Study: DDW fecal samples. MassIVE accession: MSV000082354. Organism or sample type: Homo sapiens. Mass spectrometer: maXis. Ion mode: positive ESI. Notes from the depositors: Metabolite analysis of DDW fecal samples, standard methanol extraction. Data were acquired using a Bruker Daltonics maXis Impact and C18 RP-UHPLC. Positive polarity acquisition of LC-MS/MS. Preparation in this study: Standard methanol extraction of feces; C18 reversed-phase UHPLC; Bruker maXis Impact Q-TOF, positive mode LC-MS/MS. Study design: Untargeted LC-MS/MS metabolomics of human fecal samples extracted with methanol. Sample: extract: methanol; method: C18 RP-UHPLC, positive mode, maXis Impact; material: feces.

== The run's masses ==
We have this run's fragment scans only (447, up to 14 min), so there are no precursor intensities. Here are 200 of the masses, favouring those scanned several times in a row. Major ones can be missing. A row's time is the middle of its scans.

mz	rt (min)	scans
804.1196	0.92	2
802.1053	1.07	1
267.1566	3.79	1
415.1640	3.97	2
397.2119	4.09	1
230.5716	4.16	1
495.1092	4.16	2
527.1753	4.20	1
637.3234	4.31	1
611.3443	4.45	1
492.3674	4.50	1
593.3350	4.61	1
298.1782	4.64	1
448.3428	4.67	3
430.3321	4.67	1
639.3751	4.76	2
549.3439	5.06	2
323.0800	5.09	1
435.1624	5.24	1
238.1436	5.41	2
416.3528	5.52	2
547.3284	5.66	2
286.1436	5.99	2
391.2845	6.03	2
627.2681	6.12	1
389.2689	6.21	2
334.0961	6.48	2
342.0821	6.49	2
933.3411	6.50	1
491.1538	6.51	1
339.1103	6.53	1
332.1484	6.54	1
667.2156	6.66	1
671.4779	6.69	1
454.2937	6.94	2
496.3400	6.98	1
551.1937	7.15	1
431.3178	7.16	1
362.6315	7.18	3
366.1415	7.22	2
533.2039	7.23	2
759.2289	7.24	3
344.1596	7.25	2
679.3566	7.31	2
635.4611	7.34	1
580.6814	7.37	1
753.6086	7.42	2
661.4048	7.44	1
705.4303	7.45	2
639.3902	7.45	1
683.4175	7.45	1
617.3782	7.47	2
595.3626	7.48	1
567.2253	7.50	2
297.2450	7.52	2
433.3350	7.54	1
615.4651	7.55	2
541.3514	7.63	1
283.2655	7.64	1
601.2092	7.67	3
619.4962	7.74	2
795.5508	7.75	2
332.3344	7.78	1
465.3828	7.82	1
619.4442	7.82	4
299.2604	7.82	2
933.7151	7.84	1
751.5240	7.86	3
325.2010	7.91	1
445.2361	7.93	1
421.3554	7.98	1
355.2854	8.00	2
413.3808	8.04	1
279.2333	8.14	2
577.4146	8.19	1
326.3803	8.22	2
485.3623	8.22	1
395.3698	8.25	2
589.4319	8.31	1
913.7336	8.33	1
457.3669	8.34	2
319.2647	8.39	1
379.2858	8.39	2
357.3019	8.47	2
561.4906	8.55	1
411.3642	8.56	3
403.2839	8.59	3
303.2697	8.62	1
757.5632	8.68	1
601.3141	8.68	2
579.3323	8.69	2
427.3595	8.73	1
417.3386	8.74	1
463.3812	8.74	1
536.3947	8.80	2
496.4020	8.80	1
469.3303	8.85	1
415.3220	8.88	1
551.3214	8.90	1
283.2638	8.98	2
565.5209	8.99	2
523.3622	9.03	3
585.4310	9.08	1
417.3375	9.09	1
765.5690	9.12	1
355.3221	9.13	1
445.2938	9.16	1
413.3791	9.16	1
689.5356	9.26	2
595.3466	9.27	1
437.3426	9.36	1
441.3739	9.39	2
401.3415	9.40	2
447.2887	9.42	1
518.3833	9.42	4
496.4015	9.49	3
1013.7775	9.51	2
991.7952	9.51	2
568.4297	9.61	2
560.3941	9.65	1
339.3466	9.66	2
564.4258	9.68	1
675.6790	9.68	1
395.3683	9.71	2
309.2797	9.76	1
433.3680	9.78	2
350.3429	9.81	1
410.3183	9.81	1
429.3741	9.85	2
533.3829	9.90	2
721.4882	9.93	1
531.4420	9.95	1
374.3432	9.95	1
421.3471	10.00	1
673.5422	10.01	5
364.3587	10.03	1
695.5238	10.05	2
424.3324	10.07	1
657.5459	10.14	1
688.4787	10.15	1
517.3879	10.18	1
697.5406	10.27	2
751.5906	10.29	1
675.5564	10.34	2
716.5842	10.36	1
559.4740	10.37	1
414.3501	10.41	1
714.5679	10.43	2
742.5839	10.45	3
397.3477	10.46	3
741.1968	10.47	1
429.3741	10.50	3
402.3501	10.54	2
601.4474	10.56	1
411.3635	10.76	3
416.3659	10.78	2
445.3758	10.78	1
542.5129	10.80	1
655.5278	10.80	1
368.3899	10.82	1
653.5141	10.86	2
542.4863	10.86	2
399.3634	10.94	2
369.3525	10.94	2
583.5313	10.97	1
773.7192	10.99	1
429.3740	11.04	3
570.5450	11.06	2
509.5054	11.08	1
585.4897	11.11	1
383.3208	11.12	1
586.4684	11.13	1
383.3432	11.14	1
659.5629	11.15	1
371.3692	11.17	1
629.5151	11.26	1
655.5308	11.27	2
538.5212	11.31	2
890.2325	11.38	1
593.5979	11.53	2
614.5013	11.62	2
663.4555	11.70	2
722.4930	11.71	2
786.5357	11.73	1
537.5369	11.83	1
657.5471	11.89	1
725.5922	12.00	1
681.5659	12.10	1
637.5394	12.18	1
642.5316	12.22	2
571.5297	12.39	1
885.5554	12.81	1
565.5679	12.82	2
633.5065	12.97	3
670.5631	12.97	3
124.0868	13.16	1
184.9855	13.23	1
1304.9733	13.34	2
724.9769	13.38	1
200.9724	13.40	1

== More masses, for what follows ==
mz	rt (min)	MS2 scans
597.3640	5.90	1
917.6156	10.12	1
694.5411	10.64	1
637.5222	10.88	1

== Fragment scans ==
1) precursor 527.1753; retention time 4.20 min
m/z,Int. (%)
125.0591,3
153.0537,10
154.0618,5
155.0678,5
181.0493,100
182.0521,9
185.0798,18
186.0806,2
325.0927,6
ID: [M+H]+ of C24H30O13; a weak lead is COc1cc(C(=O)OCC2OC(Oc3cc(OC)c(OC)c(OC)c3)C(O)C(O)C2O)cc(OC)c1O or something close to it.
Peak formulas, by exact mass:
  325.0927 C15H17O8+
  185.0798 C9H13O4+
  181.0493 C9H9O4+
  153.0537 C8H9O3+
Candidates for C24H30O13 [M+H]+, with the chance of each:
  COc1cc(C(=O)OCC2OC(Oc3cc(OC)c(OC)c(OC)c3)C(O)C(O)C2O)cc(OC)c1O (0.12)
  COc1cc(OC)c(OC2OC(COC(=O)c3cc(OC)c(O)c(OC)c3)C(O)C(O)C2O)c(OC)c1 (in silico) (0.04)
  other (0.84)

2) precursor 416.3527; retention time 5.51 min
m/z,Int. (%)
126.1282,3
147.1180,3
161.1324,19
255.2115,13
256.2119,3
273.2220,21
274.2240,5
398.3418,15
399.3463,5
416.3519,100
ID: Level 3: C27H45NO2 | [M+H]+ | Tomatidine or isomer | CC1C2C(CC3C4CCC5CC(O)CCC5(C)C4CCC32C)OC12CCC(C)CN2.
Peak formulas, by exact mass:
  416.3519 C27H46NO2+ (precursor)
  398.3418 C27H44NO+ loss of H2O
  273.2220 C19H29O+
  255.2115 C19H27+
  161.1324 C12H17+
  147.1180 C11H15+
  126.1282 C8H16N+

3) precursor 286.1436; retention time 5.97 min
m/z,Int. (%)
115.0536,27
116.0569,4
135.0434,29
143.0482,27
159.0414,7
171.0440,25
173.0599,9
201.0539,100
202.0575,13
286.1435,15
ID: Piperine, C17H19NO3, [M+H]+, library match (level 2). SMILES O=C(C=CC=Cc1ccc2c(c1)OCO2)N1CCCCC1.
Peak formulas, by exact mass:
  286.1435 C17H20NO3+ (precursor)
  201.0539 C12H9O3+ loss of C5H11N
  173.0599 C11H9O2+
  171.0440 C11H7O2+
  143.0482 C10H7O+
  135.0434 C8H7O2+
  115.0536 C9H7+

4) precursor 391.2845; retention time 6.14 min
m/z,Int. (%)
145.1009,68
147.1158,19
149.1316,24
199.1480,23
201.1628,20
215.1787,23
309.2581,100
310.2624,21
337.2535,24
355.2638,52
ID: [M+H]+, C24H38O4, CC(CCC(=O)O)C1CCC2C3CCC4CC(O)CCC4(C)C3CC(=O)C12C, 12-Ketolithocholic acid [level 2] Regioisomers cannot be ruled out by MS2.
Peak formulas, by exact mass:
  355.2638 C24H35O2+ loss of 2 H2O
  337.2535 C24H33O+ loss of 3 H2O
  309.2581 C23H33+
  215.1787 C16H23+
  201.1628 C15H21+
  199.1480 C15H19+
  149.1316 C11H17+
  147.1158 C11H15+
  145.1009 C11H13+

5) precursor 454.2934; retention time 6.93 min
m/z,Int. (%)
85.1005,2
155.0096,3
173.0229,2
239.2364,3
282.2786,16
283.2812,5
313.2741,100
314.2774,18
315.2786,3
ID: Lipid: LPE 16:0 (C21H44NO7P, [M+H]+). The spectrum gives chain length, not branching or attachment site.
Peak formulas, by exact mass:
  313.2741 C19H37O3+
  282.2786 C18H36NO+

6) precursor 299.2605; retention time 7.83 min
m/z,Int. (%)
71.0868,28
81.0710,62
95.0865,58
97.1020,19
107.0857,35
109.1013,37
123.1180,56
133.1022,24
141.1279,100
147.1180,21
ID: Tentatively 10-Oxooctadecanoic acid, CCCCCCCCC(=O)CCCCCCCCC(=O)O (C18H34O3, [M+H]+). Class: Fatty Acyls.
Peak formulas, by exact mass:
  147.1180 C11H15+
  141.1279 C9H17O+
  133.1022 C10H13+
  123.1180 C9H15+
  109.1013 C8H13+
  107.0857 C8H11+
  97.1020 C7H13+
  95.0865 C7H11+
  81.0710 C6H9+
  71.0868 C5H11+
Candidates for C18H34O3 [M+H]+, with the chance of each:
  10-Oxooctadecanoic acid, CCCCCCCCC(=O)CCCCCCCCC(=O)O (0.65)
  other (0.35)

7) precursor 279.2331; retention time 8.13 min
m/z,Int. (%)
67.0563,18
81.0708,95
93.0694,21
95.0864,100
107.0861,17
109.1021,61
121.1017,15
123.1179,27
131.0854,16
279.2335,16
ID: FA 18:3, C18H30O2, [M+H]+ (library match). Double-bond position and branching are not determined.
Peak formulas, by exact mass:
  279.2335 C18H31O2+ (precursor)
  131.0854 C10H11+
  123.1179 C9H15+
  121.1017 C9H13+
  109.1021 C8H13+
  107.0861 C8H11+
  95.0864 C7H11+
  93.0694 C7H9+
  81.0708 C6H9+

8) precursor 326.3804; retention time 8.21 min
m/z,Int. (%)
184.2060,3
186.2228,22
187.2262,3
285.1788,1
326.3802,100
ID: Didecyl-dimethylammonium, CCCCCCCCCC[N+](C)(C)CCCCCCCCCC or a close isomer (C22H48N, [M]+).
Peak formulas, by exact mass:
  326.3802 C22H48N+ (precursor)
  186.2228 C12H28N+
  184.2060 C12H26N+

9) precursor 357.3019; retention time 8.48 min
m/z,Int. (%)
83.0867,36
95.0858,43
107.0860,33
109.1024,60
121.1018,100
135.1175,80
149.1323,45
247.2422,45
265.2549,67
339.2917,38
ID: C21H40O4, seen as [M+H]+: MG 18:1.
Peak formulas, by exact mass:
  339.2917 C21H39O3+ loss of H2O
  265.2549 C18H33O+ loss of C3H8O3
  247.2422 C18H31+
  149.1323 C11H17+
  135.1175 C10H15+
  121.1018 C9H13+
  109.1024 C8H13+
  107.0860 C8H11+
  95.0858 C7H11+
  83.0867 C6H11+

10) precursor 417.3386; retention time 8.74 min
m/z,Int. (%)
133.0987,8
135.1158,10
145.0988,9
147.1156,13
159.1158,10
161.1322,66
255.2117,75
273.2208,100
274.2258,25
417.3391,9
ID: Tentative: Tigogenin (C27H44O3, [M+H]+), CC1CCC2(OC1)OC1CC3C4CCC5CC(O)CCC5(C)C4CCC3(C)C1C2C, or a close isomer.
Peak formulas, by exact mass:
  417.3391 C27H45O3+ (precursor)
  273.2208 C19H29O+
  255.2117 C19H27+
  161.1322 C12H17+
  159.1158 C12H15+
  135.1158 C10H15+

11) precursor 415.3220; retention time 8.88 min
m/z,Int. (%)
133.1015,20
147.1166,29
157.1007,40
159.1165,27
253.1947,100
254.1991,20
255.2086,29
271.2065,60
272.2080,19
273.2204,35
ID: Formula C27H42O3, ion [M+H]+. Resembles diosgenin (CC12CCC3C(CC=C4CC(O)CCC43C)C1CC1OC3(CCC(C)CO3)C(C)C12) but not peak for peak; possibly an isomer.
Peak formulas, by exact mass:
  271.2065 C19H27O+
  253.1947 C19H25+
  159.1165 C12H15+
  157.1007 C12H13+
  147.1166 C11H15+
  133.1015 C10H13+

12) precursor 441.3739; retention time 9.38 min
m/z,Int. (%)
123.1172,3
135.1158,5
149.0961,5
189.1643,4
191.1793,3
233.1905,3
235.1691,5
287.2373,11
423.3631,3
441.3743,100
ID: Tentative: 11-oxo-alpha-amyrin (C30H48O2, [M+H]+), CC12CCC(O)C(C)(C)C1CCC1(C)C2C(=O)C=C2C3C(C)C(C)CCC3(C)CCC21C, or a close isomer.
Peak formulas, by exact mass:
  441.3743 C30H49O2+ (precursor)
  423.3631 C30H47O+ loss of H2O
  287.2373 C20H31O+
  235.1691 C15H23O2+
  233.1905 C16H25O+
  191.1793 C14H23+
  189.1643 C14H21+
  149.0961 C10H13O+
  135.1158 C10H15+
  123.1172 C9H15+

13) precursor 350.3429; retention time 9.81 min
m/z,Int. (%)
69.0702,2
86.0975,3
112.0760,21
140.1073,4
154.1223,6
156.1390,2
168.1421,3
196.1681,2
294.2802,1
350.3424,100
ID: A weak lead: FA 18:1 amide of piperidine, C23H43NO, [M+H]+.
Peak formulas, by exact mass:
  350.3424 C23H44NO+ (precursor)
  294.2802 C19H36NO+ loss of C4H8
  156.1390 C9H18NO+
  154.1223 C9H16NO+
  140.1073 C8H14NO+
  112.0760 C6H10NO+
  86.0975 C5H12N+
  69.0702 C5H9+

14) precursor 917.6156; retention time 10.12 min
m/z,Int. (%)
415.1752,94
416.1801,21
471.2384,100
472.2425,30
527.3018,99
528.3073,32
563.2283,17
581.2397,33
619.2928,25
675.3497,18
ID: Tentatively CC(C)(C)c1cc(CCC(=O)OCC(CO)(COC(=O)CCc2cc(C(C)(C)C)c(O)c(C(C)(C)C)c2)COC(=O)CCc2cc(C(C)(C)C)c(O)c(C(C)(C)C)c2)cc(C(C)(C)C)c1O (C56H84O10, [M+H]+). A better scan would help confirm this.
Peak formulas, by exact mass:
  675.3497 C40H51O9+
  619.2928 C36H43O9+
  581.2397 C32H37O10+
  563.2283 C32H35O9+
  527.3018 C31H43O7+
  471.2384 C27H35O7+
  415.1752 C23H27O7+
Candidates for C56H84O10 [M+H]+, with the chance of each:
  CC(C)(C)c1cc(CCC(=O)OCC(CO)(COC(=O)CCc2cc(C(C)(C)C)c(O)c(C(C)(C)C)c2)COC(=O)CCc2cc(C(C)(C)C)c(O)c(C(C)(C)C)c2)cc(C(C)(C)C)c1O (0.60)
  other (0.40)

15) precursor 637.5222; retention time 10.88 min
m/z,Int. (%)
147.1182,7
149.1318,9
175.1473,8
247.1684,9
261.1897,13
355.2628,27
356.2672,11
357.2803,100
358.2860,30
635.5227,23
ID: [M+H-H2O]+ of C42H70O5; a weak lead is CCCCCC=CCC=CCCCCCCCC(=O)OC1CCC2(C)C(CCC3C2CC(O)C2(C)C(C(C)CCC(=O)O)CCC32)C1 or something close to it.
Peak formulas, by exact mass:
  357.2803 C24H37O2+
  355.2628 C24H35O2+
  247.1684 C16H23O2+
  175.1473 C13H19+
  149.1318 C11H17+
  147.1182 C11H15+

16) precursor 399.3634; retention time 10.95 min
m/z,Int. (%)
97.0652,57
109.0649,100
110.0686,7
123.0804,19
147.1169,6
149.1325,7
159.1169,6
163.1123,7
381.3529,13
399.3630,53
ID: Tentatively campest-4-en-3-one, CC(C)C(C)CCC(C)C1CCC2C3CCC4=CC(=O)CCC4(C)C3CCC12C (C28H46O, [M+H]+).
Peak formulas, by exact mass:
  399.3630 C28H47O+ (precursor)
  381.3529 C28H45+ loss of H2O
  163.1123 C11H15O+
  159.1169 C12H15+
  149.1325 C11H17+
  147.1169 C11H15+
  123.0804 C8H11O+
  109.0649 C7H9O+
  97.0652 C6H9O+
Candidates for C28H46O [M+H]+, with the chance of each:
  campest-4-en-3-one, CC(C)C(C)CCC(C)C1CCC2C3CCC4=CC(=O)CCC4(C)C3CCC12C (0.69)
  CCC(C)CCCC(C)C1CCC2C3CCC4=CC(=O)CCC4(C)C3CCC12C (0.03)
  other (0.28)

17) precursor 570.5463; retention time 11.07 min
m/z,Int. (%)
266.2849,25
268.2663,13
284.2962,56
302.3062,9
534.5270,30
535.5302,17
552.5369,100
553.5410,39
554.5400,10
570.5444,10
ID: A weak lead: Cer 35:0;O3, C35H71NO4, [M+H]+.
Peak formulas, by exact mass:
  570.5444 C35H72NO4+ (precursor)
  552.5369 C35H70NO3+ loss of H2O
  534.5270 C35H68NO2+ loss of 2 H2O
  302.3062 C18H40NO2+
  284.2962 C18H38NO+
  268.2663 C17H34NO+
  266.2849 C18H36N+

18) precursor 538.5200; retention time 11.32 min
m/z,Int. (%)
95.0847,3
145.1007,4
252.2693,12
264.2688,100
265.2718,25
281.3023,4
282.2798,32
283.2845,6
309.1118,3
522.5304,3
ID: Cer 18:1;O2/16:0, C34H67NO3, [M+H]+; ceramide by its class-specific fragments.
Peak formulas, by exact mass:
  282.2798 C18H36NO+
  264.2688 C18H34N+
  252.2693 C17H34N+

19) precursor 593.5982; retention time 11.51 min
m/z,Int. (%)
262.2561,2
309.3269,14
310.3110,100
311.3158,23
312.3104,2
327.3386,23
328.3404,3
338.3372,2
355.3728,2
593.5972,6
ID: Likely CCCCCCCCCCCCCCCCCC(=O)NCCNC(=O)CCCCCCCCCCCCCCCCC or a close isomer (C38H76N2O2, [M+H]+).
Peak formulas, by exact mass:
  593.5972 C38H77N2O2+ (precursor)
  327.3386 C20H43N2O+
  310.3110 C20H40NO+
  309.3269 C20H41N2+

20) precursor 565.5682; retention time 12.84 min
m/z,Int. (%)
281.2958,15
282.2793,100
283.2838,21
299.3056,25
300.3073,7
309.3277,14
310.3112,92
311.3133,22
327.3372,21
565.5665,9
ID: Likely N-[2-(hexadecanoylamino)ethyl]octadecanamide, CCCCCCCCCCCCCCCCCC(=O)NCCNC(=O)CCCCCCCCCCCCCCC or a close isomer (C36H72N2O2, [M+H]+).
Peak formulas, by exact mass:
  565.5665 C36H73N2O2+ (precursor)
  327.3372 C20H43N2O+
  310.3112 C20H40NO+
  309.3277 C20H41N2+
  299.3056 C18H39N2O+
  282.2793 C18H36NO+
  281.2958 C18H37N2+

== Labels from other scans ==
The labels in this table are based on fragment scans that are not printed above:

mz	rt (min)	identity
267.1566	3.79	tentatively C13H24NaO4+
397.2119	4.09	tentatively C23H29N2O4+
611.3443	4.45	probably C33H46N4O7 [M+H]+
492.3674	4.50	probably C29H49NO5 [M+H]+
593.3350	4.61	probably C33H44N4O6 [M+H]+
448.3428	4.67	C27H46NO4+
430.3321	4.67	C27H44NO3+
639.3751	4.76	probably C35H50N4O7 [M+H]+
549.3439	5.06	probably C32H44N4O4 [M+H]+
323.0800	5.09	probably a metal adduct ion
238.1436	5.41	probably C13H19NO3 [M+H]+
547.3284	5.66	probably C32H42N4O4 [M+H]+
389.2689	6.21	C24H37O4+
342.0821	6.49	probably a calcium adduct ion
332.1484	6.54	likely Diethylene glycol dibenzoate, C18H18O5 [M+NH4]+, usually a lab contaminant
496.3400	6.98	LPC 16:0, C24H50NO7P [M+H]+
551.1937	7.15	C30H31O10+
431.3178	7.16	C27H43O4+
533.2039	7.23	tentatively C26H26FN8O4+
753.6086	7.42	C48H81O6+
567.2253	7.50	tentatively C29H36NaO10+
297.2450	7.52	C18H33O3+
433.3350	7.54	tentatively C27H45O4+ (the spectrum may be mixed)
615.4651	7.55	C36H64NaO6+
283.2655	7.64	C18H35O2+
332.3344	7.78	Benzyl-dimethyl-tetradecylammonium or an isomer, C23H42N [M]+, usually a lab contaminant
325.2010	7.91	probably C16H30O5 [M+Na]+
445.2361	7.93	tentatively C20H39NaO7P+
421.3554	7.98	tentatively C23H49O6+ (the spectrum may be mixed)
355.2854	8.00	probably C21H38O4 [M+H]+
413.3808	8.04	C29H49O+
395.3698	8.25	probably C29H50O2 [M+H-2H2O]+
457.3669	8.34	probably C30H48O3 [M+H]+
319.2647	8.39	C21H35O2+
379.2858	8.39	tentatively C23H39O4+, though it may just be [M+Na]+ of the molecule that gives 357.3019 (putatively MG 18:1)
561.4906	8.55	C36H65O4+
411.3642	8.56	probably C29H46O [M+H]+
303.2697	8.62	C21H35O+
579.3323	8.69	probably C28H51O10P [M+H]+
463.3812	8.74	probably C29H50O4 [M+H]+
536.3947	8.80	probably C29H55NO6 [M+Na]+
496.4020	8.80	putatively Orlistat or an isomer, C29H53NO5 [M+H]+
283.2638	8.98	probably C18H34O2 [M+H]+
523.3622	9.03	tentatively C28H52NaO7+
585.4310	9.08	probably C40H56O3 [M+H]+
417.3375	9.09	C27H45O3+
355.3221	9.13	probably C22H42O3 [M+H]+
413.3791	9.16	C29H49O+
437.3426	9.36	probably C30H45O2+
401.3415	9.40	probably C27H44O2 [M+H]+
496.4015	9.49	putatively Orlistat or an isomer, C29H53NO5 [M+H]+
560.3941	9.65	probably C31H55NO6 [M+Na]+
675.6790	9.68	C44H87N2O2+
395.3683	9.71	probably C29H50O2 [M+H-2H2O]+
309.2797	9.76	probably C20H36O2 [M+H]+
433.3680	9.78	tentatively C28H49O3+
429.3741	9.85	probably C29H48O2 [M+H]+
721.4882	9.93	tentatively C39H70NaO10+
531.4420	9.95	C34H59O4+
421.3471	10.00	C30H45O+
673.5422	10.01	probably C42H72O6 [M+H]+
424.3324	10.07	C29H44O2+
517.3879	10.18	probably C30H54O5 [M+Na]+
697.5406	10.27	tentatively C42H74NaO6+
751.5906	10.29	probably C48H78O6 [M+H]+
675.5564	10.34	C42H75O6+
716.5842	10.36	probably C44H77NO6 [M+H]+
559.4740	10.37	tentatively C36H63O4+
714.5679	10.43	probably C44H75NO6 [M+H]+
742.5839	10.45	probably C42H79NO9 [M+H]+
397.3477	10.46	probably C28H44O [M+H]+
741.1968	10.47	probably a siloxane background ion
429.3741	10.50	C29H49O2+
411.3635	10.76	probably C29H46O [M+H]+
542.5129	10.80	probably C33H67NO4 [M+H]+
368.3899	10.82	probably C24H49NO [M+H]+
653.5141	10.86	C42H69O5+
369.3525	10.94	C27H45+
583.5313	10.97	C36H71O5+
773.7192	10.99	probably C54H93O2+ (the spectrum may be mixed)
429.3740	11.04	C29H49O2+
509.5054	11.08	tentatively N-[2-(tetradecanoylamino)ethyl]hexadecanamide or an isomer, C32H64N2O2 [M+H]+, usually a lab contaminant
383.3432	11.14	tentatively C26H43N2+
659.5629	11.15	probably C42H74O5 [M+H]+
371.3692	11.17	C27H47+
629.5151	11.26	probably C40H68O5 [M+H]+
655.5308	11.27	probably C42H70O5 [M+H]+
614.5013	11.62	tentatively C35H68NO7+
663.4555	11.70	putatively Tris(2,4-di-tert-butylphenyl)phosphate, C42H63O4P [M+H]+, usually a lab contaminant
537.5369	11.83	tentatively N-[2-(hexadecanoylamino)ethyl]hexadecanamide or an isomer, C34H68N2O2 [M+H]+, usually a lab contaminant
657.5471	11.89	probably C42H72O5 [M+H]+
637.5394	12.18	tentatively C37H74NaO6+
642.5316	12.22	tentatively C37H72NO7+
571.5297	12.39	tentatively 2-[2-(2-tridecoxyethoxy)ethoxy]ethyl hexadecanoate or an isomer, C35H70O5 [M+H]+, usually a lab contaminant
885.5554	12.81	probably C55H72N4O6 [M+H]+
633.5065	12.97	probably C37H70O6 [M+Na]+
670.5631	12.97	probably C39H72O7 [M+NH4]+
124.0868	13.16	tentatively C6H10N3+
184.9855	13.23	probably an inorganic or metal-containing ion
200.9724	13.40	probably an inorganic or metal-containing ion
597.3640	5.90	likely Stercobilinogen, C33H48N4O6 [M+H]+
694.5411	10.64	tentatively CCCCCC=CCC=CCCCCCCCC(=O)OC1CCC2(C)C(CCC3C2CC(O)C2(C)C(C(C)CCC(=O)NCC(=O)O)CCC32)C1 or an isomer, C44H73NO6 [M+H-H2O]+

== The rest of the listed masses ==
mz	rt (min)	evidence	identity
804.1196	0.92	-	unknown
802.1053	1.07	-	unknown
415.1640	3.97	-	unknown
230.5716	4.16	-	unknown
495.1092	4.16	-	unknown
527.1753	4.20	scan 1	tentatively COc1cc(C(=O)OCC2OC(Oc3cc(OC)c(OC)c(OC)c3)C(O)C(O)C2O)cc(OC)c1O or an isomer, C24H30O13 [M+H]+
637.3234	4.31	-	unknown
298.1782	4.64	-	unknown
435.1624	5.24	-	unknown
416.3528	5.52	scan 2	tentatively Tomatidine or an isomer, C27H45NO2 [M+H]+
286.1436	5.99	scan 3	putatively Piperine, C17H19NO3 [M+H]+
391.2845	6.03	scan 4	putatively 12-Ketolithocholic acid, C24H38O4 [M+H]+
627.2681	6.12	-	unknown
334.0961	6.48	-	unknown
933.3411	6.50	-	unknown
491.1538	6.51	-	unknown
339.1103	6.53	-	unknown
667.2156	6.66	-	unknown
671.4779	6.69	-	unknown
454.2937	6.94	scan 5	LPE 16:0, C21H44NO7P [M+H]+
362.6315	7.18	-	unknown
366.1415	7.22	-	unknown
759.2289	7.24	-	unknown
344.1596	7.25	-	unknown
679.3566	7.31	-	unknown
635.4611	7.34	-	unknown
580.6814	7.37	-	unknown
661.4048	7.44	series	likely an ethoxylated polymer, one of a series with steps of C2H4O
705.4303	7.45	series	likely an ethoxylated polymer, one of a series with steps of C2H4O
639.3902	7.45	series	likely an ethoxylated polymer, one of a series with steps of C2H4O
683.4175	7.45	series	likely an ethoxylated polymer, one of a series with steps of C2H4O
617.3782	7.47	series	likely an ethoxylated polymer, one of a series with steps of C2H4O
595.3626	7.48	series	likely an ethoxylated polymer, one of a series with steps of C2H4O
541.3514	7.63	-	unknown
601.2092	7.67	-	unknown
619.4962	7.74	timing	probably [2M+Na]+ of the molecule that gives 299.2604 (tentatively 10-Oxooctadecanoic acid)
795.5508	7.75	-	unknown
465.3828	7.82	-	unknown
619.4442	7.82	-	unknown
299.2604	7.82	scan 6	tentatively 10-Oxooctadecanoic acid, C18H34O3 [M+H]+
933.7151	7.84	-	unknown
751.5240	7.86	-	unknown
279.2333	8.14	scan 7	putatively FA 18:3, C18H30O2 [M+H]+
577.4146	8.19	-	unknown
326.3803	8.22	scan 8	Didecyl-dimethylammonium or an isomer, C22H48N [M]+, usually a lab contaminant
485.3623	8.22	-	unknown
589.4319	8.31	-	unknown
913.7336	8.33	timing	probably [2M+H]+ of the molecule that gives 457.3669 (C30H48O3)
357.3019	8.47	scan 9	putatively MG 18:1, C21H40O4 [M+H]+
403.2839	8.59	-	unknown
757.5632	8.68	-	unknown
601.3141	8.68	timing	probably [M+Na]+ of the molecule that gives 579.3323 (C28H51O10P)
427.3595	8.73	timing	probably [M+H-2H2O]+ of the molecule that gives 463.3812 (C29H50O4)
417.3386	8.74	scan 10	tentatively Tigogenin or an isomer, C27H44O3 [M+H]+
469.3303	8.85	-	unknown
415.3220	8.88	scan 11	tentatively diosgenin or an isomer, C27H42O3 [M+H]+
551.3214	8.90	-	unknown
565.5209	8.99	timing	probably [2M+H]+ of the molecule that gives 283.2638 (C18H34O2)
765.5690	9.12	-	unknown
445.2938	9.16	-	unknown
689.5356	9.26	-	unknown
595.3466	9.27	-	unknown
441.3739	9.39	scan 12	tentatively 11-oxo-alpha-amyrin or an isomer, C30H48O2 [M+H]+
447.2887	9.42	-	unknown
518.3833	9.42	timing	probably [M+Na]+ of the molecule that gives 496.4015 (putatively Orlistat or an isomer)
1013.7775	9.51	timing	probably [2M+Na]+ of the molecule that gives 496.4015 (putatively Orlistat or an isomer)
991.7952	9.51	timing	probably [2M+H]+ of the molecule that gives 496.4015 (putatively Orlistat or an isomer)
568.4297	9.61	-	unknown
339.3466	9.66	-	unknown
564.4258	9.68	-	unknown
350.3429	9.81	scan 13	tentatively FA 18:1 amide of piperidine, C23H43NO [M+H]+
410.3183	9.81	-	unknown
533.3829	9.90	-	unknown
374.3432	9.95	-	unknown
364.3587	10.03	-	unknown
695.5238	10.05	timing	probably [M+Na]+ of the molecule that gives 673.5422 (C42H72O6)
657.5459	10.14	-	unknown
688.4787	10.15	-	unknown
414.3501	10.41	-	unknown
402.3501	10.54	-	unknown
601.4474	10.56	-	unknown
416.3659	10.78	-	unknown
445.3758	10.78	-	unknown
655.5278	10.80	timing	probably [M+H]+ of the molecule that gives 637.5222 (C42H70O5)
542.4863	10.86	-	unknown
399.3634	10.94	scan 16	tentatively campest-4-en-3-one, C28H46O [M+H]+
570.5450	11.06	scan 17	tentatively Cer 35:0;O3, C35H71NO4 [M+H]+
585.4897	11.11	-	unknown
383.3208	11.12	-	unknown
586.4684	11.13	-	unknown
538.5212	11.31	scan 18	Cer 18:1;O2/16:0, C34H67NO3 [M+H]+
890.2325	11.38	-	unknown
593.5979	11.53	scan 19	likely CCCCCCCCCCCCCCCCCC(=O)NCCNC(=O)CCCCCCCCCCCCCCCCC or an isomer, C38H76N2O2 [M+H]+, usually a lab contaminant
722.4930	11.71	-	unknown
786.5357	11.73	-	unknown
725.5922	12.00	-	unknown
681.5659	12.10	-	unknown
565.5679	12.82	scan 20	likely N-[2-(hexadecanoylamino)ethyl]octadecanamide or an isomer, C36H72N2O2 [M+H]+, usually a lab contaminant
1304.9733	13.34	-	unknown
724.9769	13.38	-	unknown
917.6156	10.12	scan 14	tentatively CC(C)(C)c1cc(CCC(=O)OCC(CO)(COC(=O)CCc2cc(C(C)(C)C)c(O)c(C(C)(C)C)c2)COC(=O)CCc2cc(C(C)(C)C)c(O)c(C(C)(C)C)c2)cc(C(C)(C)C)c1O, C56H84O10 [M+H]+, usually a lab contaminant
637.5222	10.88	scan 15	tentatively CCCCCC=CCC=CCCCCCCCC(=O)OC1CCC2(C)C(CCC3C2CC(O)C2(C)C(C(C)CCC(=O)O)CCC32)C1 or an isomer, C42H70O5 [M+H-H2O]+

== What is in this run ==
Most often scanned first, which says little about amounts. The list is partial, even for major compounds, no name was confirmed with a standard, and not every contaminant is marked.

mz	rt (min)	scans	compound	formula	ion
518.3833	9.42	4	putatively Orlistat or an isomer	C29H53NO5	probably [M+Na]+
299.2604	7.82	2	tentatively 10-Oxooctadecanoic acid	C18H34O3	[M+H]+
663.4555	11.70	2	putatively Tris(2,4-di-tert-butylphenyl)phosphate, usually a lab contaminant	C42H63O4P	[M+H]+
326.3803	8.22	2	Didecyl-dimethylammonium or an isomer, usually a lab contaminant	C22H48N	[M]+
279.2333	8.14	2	putatively FA 18:3	C18H30O2	[M+H]+
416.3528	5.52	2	tentatively Tomatidine or an isomer	C27H45NO2	[M+H]+
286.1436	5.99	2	putatively Piperine	C17H19NO3	[M+H]+
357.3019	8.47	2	putatively MG 18:1	C21H40O4	[M+H]+
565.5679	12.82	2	likely N-[2-(hexadecanoylamino)ethyl]octadecanamide or an isomer, usually a lab contaminant	C36H72N2O2	[M+H]+
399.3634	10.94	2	tentatively campest-4-en-3-one	C28H46O	[M+H]+
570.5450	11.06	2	tentatively Cer 35:0;O3	C35H71NO4	[M+H]+
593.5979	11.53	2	likely CCCCCCCCCCCCCCCCCC(=O)NCCNC(=O)CCCCCCCCCCCCCCCCC or an isomer, usually a lab contaminant	C38H76N2O2	[M+H]+
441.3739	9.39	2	tentatively 11-oxo-alpha-amyrin or an isomer	C30H48O2	[M+H]+
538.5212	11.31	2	Cer 18:1;O2/16:0	C34H67NO3	[M+H]+
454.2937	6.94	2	LPE 16:0	C21H44NO7P	[M+H]+
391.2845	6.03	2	putatively 12-Ketolithocholic acid	C24H38O4	[M+H]+
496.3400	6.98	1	LPC 16:0	C24H50NO7P	[M+H]+
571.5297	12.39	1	tentatively 2-[2-(2-tridecoxyethoxy)ethoxy]ethyl hexadecanoate or an isomer, usually a lab contaminant	C35H70O5	[M+H]+
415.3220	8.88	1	tentatively diosgenin or an isomer	C27H42O3	[M+H]+
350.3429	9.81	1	tentatively FA 18:1 amide of piperidine	C23H43NO	[M+H]+
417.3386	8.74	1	tentatively Tigogenin or an isomer	C27H44O3	[M+H]+
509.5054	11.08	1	tentatively N-[2-(tetradecanoylamino)ethyl]hexadecanamide or an isomer, usually a lab contaminant	C32H64N2O2	[M+H]+
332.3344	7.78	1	Benzyl-dimethyl-tetradecylammonium or an isomer, usually a lab contaminant	C23H42N	[M]+
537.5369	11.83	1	tentatively N-[2-(hexadecanoylamino)ethyl]hexadecanamide or an isomer, usually a lab contaminant	C34H68N2O2	[M+H]+
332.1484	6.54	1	likely Diethylene glycol dibenzoate, usually a lab contaminant	C18H18O5	[M+NH4]+
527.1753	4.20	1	tentatively COc1cc(C(=O)OCC2OC(Oc3cc(OC)c(OC)c(OC)c3)C(O)C(O)C2O)cc(OC)c1O or an isomer	C24H30O13	[M+H]+
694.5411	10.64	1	tentatively CCCCCC=CCC=CCCCCCCCC(=O)OC1CCC2(C)C(CCC3C2CC(O)C2(C)C(C(C)CCC(=O)NCC(=O)O)CCC32)C1 or an isomer	C44H73NO6	[M+H-H2O]+
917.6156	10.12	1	tentatively CC(C)(C)c1cc(CCC(=O)OCC(CO)(COC(=O)CCc2cc(C(C)(C)C)c(O)c(C(C)(C)C)c2)COC(=O)CCc2cc(C(C)(C)C)c(O)c(C(C)(C)C)c2)cc(C(C)(C)C)c1O, usually a lab contaminant	C56H84O10	[M+H]+
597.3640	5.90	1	likely Stercobilinogen	C33H48N4O6	[M+H]+
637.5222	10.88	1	tentatively CCCCCC=CCC=CCCCCCCCC(=O)OC1CCC2(C)C(CCC3C2CC(O)C2(C)C(C(C)CCC(=O)O)CCC32)C1 or an isomer	C42H70O5	[M+H-H2O]+